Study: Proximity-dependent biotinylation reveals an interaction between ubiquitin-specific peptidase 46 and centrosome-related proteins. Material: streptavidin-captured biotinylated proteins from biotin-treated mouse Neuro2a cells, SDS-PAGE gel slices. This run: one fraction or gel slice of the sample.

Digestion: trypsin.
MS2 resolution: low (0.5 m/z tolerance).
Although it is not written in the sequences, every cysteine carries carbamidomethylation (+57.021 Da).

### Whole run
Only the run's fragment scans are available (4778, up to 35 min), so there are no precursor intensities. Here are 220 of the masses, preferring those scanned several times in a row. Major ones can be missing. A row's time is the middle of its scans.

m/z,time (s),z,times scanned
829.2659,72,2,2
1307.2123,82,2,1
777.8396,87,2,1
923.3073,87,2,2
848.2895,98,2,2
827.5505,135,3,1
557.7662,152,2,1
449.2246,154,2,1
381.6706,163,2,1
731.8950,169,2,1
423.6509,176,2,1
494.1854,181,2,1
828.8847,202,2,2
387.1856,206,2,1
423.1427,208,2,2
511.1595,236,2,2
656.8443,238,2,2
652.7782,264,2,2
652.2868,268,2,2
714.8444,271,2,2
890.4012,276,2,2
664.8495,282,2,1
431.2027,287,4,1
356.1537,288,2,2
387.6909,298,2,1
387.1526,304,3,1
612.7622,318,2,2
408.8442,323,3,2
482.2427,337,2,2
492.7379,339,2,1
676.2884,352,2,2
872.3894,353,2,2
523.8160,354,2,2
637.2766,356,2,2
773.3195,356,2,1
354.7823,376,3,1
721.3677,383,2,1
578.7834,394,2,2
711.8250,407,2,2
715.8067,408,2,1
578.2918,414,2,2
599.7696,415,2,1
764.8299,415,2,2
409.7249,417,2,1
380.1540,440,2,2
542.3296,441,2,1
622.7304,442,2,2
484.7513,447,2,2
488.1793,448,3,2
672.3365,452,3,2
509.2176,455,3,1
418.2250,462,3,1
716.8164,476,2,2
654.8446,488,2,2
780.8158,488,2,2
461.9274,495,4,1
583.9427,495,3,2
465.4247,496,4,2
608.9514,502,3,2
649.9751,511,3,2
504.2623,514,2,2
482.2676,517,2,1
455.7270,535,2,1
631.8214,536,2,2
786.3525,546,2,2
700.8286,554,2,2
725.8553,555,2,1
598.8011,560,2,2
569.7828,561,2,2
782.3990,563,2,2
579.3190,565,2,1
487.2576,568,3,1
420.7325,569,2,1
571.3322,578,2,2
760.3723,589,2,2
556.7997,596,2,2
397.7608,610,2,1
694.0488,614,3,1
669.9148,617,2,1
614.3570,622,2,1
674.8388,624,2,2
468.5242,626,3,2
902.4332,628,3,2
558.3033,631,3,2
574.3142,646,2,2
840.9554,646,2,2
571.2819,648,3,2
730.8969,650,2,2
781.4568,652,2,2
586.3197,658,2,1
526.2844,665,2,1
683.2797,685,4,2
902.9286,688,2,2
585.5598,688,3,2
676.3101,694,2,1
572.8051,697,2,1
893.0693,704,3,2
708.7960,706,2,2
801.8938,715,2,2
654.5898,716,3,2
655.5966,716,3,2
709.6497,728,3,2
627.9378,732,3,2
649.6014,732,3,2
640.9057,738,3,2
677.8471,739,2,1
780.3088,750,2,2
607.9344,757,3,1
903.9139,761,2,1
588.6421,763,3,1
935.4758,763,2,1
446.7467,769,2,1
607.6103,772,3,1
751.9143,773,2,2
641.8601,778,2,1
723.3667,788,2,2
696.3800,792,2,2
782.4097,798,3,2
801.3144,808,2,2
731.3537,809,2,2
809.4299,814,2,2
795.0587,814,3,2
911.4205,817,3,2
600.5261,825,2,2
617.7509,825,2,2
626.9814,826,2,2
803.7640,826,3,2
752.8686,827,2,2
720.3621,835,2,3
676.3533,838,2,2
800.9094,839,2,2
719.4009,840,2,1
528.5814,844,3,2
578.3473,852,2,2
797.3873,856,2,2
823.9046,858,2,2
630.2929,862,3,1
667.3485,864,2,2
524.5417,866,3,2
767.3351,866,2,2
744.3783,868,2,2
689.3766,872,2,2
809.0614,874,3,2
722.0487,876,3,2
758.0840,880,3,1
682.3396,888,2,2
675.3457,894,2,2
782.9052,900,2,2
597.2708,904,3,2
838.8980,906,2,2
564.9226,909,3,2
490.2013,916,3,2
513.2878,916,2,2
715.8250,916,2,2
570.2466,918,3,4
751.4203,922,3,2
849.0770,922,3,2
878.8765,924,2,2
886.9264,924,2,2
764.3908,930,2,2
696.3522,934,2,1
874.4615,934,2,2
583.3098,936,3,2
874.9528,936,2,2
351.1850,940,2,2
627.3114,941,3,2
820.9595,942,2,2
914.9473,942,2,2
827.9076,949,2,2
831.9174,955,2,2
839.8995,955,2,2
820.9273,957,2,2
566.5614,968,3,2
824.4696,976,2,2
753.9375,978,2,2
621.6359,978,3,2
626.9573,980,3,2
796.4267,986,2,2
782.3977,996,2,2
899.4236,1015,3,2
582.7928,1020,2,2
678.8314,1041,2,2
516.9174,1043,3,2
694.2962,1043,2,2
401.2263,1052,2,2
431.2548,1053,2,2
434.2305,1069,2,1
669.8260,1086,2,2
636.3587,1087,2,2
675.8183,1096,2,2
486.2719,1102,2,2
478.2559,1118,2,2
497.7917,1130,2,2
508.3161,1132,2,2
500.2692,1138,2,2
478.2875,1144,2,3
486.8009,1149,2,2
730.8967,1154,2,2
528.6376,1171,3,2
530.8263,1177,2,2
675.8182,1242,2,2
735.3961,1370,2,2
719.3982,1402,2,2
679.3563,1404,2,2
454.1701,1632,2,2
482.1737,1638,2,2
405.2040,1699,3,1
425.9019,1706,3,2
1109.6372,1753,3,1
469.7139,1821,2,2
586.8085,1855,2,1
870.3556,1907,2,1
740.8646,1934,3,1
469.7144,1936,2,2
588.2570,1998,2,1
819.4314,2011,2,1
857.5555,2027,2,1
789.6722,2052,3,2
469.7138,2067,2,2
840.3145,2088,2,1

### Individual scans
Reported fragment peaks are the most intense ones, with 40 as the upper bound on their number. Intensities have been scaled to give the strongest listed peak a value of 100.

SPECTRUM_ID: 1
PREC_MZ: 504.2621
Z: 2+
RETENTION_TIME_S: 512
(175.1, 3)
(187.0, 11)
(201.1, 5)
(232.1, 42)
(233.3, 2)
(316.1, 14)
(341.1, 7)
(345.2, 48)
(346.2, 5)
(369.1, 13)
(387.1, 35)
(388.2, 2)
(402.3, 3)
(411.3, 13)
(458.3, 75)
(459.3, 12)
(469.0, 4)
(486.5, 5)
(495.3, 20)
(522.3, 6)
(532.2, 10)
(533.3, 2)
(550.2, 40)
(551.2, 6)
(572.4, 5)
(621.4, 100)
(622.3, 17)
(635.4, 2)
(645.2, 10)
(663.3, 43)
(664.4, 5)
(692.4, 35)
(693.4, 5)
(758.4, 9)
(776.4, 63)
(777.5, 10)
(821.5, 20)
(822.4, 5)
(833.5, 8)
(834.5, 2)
Matched peaks: 175.1 [y1] | 232.1 [y2] | 345.2 [y3] | 458.3 [y4] | 621.4 [y5] | 692.4 [y6] | 821.5 [y7] | 411.3 [y7++] | 187.0 [b2] | 316.1 [b3] | 387.1 [b4] | 550.2 [b5] | 663.3 [b6] | 776.4 [b7] | 833.5 [b8] | 402.3 [y7-H2O++] | 369.1 [b4-H2O] | 532.2 [b5-H2O] | 645.2 [b6-H2O] | 758.4 [b7-H2O] | 522.3 [a5] | 635.4 [a6] | 495.3 [p-H2O++] | 388.2 [b4 13C] | 459.3 [y4 13C] | 533.3 [b5-H2O 13C] | 551.2 [b5 13C] | 622.3 [y5 13C] | 664.4 [b6 13C] | 693.4 [y6 13C] | 777.5 [b7 13C] | 822.4 [y7 13C] | 834.5 [b8 13C]
Putative peptide: ADEAYLIGR - 99%
Protein: Pyruvate carboxylase, mitochondrial (Pc, Q05920)

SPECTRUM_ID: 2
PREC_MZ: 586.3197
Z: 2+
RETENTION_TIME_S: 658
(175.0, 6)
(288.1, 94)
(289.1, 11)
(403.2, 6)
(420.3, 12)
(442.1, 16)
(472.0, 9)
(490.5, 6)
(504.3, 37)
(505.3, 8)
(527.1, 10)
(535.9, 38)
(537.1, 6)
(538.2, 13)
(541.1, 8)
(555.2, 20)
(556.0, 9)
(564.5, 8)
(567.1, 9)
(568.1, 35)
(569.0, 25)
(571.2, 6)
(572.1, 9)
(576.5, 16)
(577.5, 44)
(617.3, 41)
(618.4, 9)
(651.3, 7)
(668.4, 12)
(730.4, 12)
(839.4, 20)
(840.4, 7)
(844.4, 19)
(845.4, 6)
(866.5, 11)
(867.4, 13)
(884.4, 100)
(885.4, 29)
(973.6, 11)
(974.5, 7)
Matched peaks: 175.0 [y1] | 288.1 [y2] | 403.2 [y3] | 504.3 [y4] | 617.3 [y5] | 730.4 [y6] | 844.4 [y7] | 973.6 [y8] | 535.9 [y9++] | 442.1 [b4] | 555.2 [b5] | 668.4 [b6] | 884.4 [b8] | 538.2 [b5-NH3] | 651.3 [b6-NH3] | 866.5 [b8-H2O] | 867.4 [b8-NH3] | 577.5 [p-H2O++] | 505.3 [y4 13C] | 556.0 [b5 13C] | 618.4 [y5 13C] | 845.4 [y7 13C] | 885.4 [b8 13C] | 974.5 [y8 13C]
Putative peptide: TPENLITDIR - 99%
Protein: HAUS augmin-like complex, subunit 6 (Haus6, Q6NV99)

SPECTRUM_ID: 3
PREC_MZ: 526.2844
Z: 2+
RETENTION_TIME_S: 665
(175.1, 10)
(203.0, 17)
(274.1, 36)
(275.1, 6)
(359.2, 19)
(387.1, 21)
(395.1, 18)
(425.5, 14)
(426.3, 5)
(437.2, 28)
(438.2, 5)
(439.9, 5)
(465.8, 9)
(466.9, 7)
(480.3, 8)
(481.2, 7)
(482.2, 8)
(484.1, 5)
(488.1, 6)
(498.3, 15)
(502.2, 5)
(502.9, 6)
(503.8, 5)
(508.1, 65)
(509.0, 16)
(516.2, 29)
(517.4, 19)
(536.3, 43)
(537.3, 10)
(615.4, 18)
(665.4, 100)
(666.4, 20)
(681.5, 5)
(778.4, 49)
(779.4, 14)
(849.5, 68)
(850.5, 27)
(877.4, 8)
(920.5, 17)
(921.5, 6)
Matched peaks: 437.2 [y3] | 536.3 [y4] | 665.4 [y5] | 778.4 [y6] | 849.5 [y7] | 425.5 [y7++] | 920.5 [y8] | 203.0 [b2] | 387.1 [b4] | 516.2 [b5] | 615.4 [b6] | 877.4 [b8] | 498.3 [b5-H2O] | 359.2 [a4] | 175.1 [y1 or a2] | 274.1 [b3 or y2] | 438.2 [y3 13C] | 537.3 [y4 13C] | 666.4 [y5 13C] | 779.4 [y6 13C] | 850.5 [y7 13C] | 921.5 [y8 13C]
Putative peptide: MAALEVYVR - 99%
Protein: Acetyl-CoA carboxylase 1 (Acaca, Q5SWU9)

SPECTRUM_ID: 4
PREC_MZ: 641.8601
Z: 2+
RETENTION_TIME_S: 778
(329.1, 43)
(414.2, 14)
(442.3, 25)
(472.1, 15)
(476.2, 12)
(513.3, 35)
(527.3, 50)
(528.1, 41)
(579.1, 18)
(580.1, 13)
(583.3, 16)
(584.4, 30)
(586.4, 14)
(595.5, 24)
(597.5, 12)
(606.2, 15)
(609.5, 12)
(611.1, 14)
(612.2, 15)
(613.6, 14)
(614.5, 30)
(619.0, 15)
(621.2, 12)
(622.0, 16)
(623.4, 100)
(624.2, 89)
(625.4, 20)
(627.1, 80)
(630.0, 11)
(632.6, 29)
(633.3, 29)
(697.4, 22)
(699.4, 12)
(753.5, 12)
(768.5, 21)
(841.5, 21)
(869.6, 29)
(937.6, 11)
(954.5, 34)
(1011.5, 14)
Matched peaks: 329.1 [y3] | 442.3 [y4] | 513.3 [y5] | 584.4 [y6] | 697.4 [y7] | 768.5 [y8] | 869.6 [y9] | 414.2 [b4] | 586.4 [b6] | 699.4 [b7] | 841.5 [b9] | 954.5 [b10] | 1011.5 [b11] | 753.5 [b8-NH3] | 937.6 [b10-NH3]
Putative peptide: DANLTALAAIGPR - 99%
Protein: Transcription initiation factor TFIID subunit 4B (Taf4b, G5E8Z2)

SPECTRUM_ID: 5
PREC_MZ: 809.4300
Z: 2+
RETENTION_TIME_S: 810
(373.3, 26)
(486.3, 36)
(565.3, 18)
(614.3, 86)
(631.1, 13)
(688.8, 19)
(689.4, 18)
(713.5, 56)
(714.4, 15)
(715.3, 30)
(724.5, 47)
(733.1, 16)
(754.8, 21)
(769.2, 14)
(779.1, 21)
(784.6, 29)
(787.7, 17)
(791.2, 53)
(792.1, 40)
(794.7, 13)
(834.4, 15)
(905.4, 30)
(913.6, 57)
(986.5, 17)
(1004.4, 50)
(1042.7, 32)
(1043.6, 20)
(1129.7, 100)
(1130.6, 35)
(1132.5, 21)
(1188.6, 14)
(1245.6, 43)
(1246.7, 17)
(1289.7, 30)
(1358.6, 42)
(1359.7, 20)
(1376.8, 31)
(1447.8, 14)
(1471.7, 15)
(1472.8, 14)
Matched peaks: 373.3 [y3] | 486.3 [y4] | 614.3 [y5] | 713.5 [y6] | 784.6 [y7] | 913.6 [y8] | 1042.7 [y9] | 1129.7 [y10] | 565.3 [y10++] | 1289.7 [y11] | 1376.8 [y12] | 688.8 [y12++] | 1447.8 [y13] | 724.5 [y13++] | 834.4 [b8] | 905.4 [b9] | 1004.4 [b10] | 1132.5 [b11] | 1245.6 [b12] | 1358.6 [b13] | 1471.7 [b14] | 986.5 [b10-H2O] | 714.4 [y6 13C] | 1043.6 [y9 13C] | 1130.6 [y10 13C] | 1246.7 [b12 13C] | 1472.8 [b14 13C]
Putative peptide: AVASCSEEAVQILLK - 99%
Protein: Serine/threonine-protein phosphatase 6 regulatory ankyrin repeat subunit A (Ankrd28, Q505D1)

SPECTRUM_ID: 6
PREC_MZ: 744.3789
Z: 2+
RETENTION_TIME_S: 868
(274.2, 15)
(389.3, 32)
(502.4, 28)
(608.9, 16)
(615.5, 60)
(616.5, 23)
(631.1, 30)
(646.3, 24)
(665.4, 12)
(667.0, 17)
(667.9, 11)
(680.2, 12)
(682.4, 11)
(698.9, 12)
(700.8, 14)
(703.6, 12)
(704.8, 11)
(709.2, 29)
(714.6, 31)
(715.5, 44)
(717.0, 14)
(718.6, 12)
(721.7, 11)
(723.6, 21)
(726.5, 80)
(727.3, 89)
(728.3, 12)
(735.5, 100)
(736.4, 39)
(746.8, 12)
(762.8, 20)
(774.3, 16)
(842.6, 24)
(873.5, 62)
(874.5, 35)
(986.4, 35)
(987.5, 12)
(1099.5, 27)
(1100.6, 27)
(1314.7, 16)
Matched peaks: 274.2 [y2] | 389.3 [y3] | 502.4 [y4] | 615.5 [y5] | 714.6 [y6] | 842.6 [y7] | 646.3 [b5] | 774.3 [b6] | 873.5 [b7] | 986.4 [b8] | 1099.5 [b9] | 735.5 [p-H2O++] | 616.5 [y5 13C] | 874.5 [b7 13C] | 987.5 [b8 13C]
Putative peptide: [Gln->pyro-Glu]-QNQEYQVLLDVR - 99%
Protein: Keratin, type I cuticular Ha5 (Krt35, Q497I4) (or a close relative), a common contaminant

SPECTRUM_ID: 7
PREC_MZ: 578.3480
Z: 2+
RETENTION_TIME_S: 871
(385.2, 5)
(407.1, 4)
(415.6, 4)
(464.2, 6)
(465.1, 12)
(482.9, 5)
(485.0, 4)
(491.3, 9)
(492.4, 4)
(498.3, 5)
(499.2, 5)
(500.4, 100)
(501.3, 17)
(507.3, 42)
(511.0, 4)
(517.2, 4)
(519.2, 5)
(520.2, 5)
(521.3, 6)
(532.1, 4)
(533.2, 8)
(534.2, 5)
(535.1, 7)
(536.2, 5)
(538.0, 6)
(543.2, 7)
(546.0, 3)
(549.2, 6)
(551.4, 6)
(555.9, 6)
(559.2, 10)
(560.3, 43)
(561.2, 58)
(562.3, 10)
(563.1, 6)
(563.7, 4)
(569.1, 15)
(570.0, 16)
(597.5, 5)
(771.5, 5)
Matched peaks: 385.2 [y3] | 498.3 [y4] | 597.5 [y5] | 500.4 [y9++] | 559.2 [b6] | 771.5 [b8] | 491.3 [y9-H2O++]
Putative peptide: GVPTGFVLPIR - 85%
Protein: C-1-tetrahydrofolate synthase, cytoplasmic (Mthfd1, Q922D8)

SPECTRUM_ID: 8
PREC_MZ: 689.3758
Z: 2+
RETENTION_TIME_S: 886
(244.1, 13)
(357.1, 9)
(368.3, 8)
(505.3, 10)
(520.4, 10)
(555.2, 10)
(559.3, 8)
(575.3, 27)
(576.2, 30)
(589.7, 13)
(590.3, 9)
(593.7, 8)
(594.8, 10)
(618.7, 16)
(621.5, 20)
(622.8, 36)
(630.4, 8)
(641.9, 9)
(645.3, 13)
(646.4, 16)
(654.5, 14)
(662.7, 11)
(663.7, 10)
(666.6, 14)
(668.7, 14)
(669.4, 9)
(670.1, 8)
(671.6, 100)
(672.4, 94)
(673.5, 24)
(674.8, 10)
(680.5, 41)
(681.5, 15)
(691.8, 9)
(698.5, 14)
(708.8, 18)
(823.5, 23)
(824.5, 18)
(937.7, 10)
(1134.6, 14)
Matched peaks: 244.1 [y2] | 357.1 [y3] | 520.4 [y4] | 621.5 [y5] | 823.5 [y7] | 589.7 [y10++] | 555.2 [b5] | 1134.6 [b10] | 669.4 [b6-NH3] | 680.5 [p-H2O++]
Putative peptide: EALQLMATYLPK - 99%
Protein: 26S proteasome non-ATPase regulatory subunit 1 (Psmd1, Q3TXS7)

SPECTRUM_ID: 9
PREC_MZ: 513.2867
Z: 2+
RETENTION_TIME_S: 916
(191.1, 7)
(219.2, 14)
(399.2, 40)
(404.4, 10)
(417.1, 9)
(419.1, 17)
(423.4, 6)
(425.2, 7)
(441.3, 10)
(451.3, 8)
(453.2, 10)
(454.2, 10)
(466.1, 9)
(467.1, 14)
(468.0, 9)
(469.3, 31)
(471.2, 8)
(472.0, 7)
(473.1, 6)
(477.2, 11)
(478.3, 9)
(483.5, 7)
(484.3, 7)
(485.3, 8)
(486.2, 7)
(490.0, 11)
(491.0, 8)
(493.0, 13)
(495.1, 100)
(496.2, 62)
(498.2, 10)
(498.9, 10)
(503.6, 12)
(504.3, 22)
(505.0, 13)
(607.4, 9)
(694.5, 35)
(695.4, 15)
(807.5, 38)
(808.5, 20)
Matched peaks: 607.4 [y5] | 694.5 [y6] | 807.5 [y7] | 404.4 [y7++] | 219.2 [b2] | 808.5 [b7] | 191.1 [a2] | 504.3 [p-H2O++] | 695.4 [y6 13C]
Putative peptide: FAISELFAK - 99%
Protein: Nucleolin (Ncl, P09405)

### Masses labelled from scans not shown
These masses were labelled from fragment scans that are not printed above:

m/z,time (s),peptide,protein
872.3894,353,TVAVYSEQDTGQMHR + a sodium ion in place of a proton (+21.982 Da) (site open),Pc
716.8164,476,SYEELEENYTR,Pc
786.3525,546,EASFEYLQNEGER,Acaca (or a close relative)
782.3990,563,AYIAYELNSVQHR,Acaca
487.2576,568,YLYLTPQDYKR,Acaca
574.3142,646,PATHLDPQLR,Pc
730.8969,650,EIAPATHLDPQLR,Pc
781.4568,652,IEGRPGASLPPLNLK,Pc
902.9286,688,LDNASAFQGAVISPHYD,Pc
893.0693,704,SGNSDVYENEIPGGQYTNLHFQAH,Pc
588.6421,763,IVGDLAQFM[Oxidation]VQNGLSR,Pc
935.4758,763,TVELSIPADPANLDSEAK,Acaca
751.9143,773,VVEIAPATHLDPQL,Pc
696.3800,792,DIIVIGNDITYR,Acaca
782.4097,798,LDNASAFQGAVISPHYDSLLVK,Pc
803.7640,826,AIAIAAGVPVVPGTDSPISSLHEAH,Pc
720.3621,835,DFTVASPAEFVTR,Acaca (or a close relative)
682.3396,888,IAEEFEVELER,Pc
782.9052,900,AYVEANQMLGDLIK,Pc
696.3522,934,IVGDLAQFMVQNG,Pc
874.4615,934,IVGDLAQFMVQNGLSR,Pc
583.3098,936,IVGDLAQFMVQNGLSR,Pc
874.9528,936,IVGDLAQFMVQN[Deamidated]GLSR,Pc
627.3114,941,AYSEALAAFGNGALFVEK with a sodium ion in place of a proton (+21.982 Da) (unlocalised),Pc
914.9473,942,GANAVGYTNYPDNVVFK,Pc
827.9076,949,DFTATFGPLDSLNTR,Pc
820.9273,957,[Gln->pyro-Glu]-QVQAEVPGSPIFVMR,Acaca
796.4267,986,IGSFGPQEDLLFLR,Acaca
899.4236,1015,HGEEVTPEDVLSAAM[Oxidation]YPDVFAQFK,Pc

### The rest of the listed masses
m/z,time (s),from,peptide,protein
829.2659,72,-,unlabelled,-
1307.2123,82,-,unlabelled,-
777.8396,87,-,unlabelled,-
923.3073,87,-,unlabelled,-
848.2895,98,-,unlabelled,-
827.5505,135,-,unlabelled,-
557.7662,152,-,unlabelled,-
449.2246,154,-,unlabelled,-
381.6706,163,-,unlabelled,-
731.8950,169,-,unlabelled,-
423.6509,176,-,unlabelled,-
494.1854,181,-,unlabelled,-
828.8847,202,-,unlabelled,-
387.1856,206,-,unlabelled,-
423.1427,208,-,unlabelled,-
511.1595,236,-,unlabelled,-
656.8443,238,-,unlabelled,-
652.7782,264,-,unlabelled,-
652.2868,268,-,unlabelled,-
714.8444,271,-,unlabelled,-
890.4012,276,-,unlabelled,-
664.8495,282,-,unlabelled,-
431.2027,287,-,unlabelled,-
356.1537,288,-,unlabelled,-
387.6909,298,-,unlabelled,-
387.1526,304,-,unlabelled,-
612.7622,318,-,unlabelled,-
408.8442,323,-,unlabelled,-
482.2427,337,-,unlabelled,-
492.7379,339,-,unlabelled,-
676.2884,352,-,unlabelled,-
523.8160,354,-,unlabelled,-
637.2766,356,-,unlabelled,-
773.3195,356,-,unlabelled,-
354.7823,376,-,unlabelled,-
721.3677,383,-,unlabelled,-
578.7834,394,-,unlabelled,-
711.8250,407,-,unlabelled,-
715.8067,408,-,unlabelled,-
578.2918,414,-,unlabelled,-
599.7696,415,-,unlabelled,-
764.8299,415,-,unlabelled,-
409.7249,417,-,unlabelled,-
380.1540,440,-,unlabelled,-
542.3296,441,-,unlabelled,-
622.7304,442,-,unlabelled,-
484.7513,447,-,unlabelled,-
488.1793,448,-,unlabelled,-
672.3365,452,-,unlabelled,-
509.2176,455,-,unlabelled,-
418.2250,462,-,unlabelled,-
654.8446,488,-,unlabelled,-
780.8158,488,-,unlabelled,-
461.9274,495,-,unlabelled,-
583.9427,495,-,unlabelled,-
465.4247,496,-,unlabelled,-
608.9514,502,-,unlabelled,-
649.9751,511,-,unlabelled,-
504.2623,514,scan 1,ADEAYLIGR,Pc
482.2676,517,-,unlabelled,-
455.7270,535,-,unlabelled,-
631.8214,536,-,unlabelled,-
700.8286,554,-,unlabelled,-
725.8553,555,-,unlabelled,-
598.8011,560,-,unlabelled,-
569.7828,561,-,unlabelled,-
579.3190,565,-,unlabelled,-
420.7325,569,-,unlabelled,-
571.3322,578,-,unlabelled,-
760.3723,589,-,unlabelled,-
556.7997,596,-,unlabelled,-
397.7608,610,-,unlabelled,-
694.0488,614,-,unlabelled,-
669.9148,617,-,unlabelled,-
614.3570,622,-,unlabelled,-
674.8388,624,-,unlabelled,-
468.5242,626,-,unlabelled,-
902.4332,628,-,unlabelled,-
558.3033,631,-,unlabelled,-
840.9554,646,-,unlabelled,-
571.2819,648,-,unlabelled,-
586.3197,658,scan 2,TPENLITDIR,Haus6
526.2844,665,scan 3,MAALEVYVR,Acaca
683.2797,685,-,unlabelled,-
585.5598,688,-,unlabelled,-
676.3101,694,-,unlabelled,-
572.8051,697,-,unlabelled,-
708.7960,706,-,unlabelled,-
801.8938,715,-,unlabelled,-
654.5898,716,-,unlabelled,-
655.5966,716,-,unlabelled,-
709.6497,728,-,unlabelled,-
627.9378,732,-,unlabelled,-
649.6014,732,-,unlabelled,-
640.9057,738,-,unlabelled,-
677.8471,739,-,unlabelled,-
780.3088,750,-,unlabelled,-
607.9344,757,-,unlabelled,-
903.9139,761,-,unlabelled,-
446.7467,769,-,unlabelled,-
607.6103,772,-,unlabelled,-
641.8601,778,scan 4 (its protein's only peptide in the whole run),DANLTALAAIGPR,Taf4b (rests on one peptide)
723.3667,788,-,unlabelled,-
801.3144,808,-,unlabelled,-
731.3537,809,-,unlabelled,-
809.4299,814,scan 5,AVASCSEEAVQILLK,Ankrd28
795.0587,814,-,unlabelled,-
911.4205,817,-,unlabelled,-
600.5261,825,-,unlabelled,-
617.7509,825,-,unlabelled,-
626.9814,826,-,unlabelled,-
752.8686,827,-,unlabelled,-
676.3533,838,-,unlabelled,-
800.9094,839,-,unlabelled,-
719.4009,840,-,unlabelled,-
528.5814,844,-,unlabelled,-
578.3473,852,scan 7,GVPTGFVLPIR,Mthfd1
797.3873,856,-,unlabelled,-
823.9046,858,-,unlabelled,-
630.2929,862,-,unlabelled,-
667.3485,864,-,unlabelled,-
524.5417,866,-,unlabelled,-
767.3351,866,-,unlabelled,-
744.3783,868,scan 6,[Gln->pyro-Glu]-QNQEYQVLLDVR,"Krt35 (or a close relative), a contaminant"
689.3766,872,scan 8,EALQLMATYLPK,Psmd1
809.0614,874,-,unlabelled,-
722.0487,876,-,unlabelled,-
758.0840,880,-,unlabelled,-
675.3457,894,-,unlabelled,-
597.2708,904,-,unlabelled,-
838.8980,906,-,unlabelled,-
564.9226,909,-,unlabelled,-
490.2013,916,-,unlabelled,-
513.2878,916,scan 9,FAISELFAK,Ncl
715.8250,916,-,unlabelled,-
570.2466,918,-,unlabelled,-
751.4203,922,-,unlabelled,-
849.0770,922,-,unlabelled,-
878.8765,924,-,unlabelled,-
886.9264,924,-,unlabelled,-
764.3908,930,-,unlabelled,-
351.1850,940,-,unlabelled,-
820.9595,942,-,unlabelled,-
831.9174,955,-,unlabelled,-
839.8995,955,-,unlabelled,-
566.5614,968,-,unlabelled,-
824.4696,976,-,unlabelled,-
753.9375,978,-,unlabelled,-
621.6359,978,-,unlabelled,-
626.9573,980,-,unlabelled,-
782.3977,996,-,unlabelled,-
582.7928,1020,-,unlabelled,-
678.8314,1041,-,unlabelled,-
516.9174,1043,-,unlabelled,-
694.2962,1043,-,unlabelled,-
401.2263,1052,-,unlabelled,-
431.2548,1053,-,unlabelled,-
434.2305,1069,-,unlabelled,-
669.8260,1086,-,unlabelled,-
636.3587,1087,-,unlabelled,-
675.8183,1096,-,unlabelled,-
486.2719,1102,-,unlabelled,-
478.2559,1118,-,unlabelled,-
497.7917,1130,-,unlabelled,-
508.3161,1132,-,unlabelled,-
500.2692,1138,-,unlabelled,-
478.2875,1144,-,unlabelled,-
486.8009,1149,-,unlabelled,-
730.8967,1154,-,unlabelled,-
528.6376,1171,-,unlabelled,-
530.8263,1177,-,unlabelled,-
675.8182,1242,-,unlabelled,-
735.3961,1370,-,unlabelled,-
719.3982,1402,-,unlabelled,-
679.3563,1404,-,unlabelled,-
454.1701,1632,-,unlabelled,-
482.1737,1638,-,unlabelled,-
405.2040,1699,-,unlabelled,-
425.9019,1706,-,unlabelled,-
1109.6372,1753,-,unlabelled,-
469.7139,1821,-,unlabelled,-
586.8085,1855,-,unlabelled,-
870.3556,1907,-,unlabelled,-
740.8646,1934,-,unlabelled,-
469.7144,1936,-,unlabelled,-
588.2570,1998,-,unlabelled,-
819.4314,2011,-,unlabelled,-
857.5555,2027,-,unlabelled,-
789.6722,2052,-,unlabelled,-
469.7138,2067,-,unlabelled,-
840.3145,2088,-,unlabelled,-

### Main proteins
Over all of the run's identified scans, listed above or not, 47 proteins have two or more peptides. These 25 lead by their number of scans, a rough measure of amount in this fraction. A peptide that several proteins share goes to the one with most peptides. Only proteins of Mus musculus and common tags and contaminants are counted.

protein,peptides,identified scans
"Pyruvate carboxylase, mitochondrial (Pc, Q05920)",112,333
"Acetyl-CoA carboxylase 1 (Acaca, Q5SWU9)",79,113
"Putative gag-pol protein (gag-pol, Q1W5W7)",23,29
"Keratin, type II cytoskeletal 1 (KRT1, P04264, Homo sapiens), a common contaminant",14,19
"Trypsin (P00761, Sus scrofa), a common contaminant",6,18
"Ubiquitin carboxyl-terminal hydrolase 15 (Usp15, Q8R5H1)",13,14
"Keratin, type I cytoskeletal 10 (KRT10, P13645, Homo sapiens), a common contaminant",11,13
"ELKS/Rab6-interacting/CAST family member 1 (Erc1, Q99MI1)",10,10
"Lysine-specific histone demethylase 1A (Kdm1a, Q6ZQ88)",9,10
"Serine/threonine-protein phosphatase 6 regulatory ankyrin repeat subunit A (Ankrd28, Q505D1)",8,9
"Kinesin-1 heavy chain (Kif5b, Q61768)",8,9
"Serine/threonine-protein phosphatase 6 regulatory subunit 1 (Ppp6r1, Q7TSI3)",8,9
"Heat shock protein 105 kDa (Hsph1, Q61699)",7,7
"Host cell factor 1 (Hcfc1, Q61191)",6,7
"Sorting nexin-19 (Snx19, Q6P4T1)",6,6
"Protein deacetylase HDAC6 (Hdac6, Q9Z2V5)",5,6
"Band 4.1-like protein 3 (Epb41l3, Q9WV92)",5,5
"Nucleolin (Ncl, P09405)",5,5
"Kinesin-like protein KIF11 (Kif11, Q6P9P6)",5,5
"DNA damage-binding protein 1 (Ddb1, Q3U1J4)",4,4
"Heterogeneous nuclear ribonucleoprotein U (Hnrnpu, Q8VEK3)",4,4
"Nck-associated protein 1 (Nckap1, P28660)",4,4
"Serine/threonine-protein phosphatase 6 regulatory subunit 3 (Ppp6r3, Q922D4)",4,4
"Splicing factor 3B subunit 3 (Sf3b3, Q921M3)",4,4
"Keratin, type I cytoskeletal 9 (KRT9, P35527, Homo sapiens), a common contaminant",4,4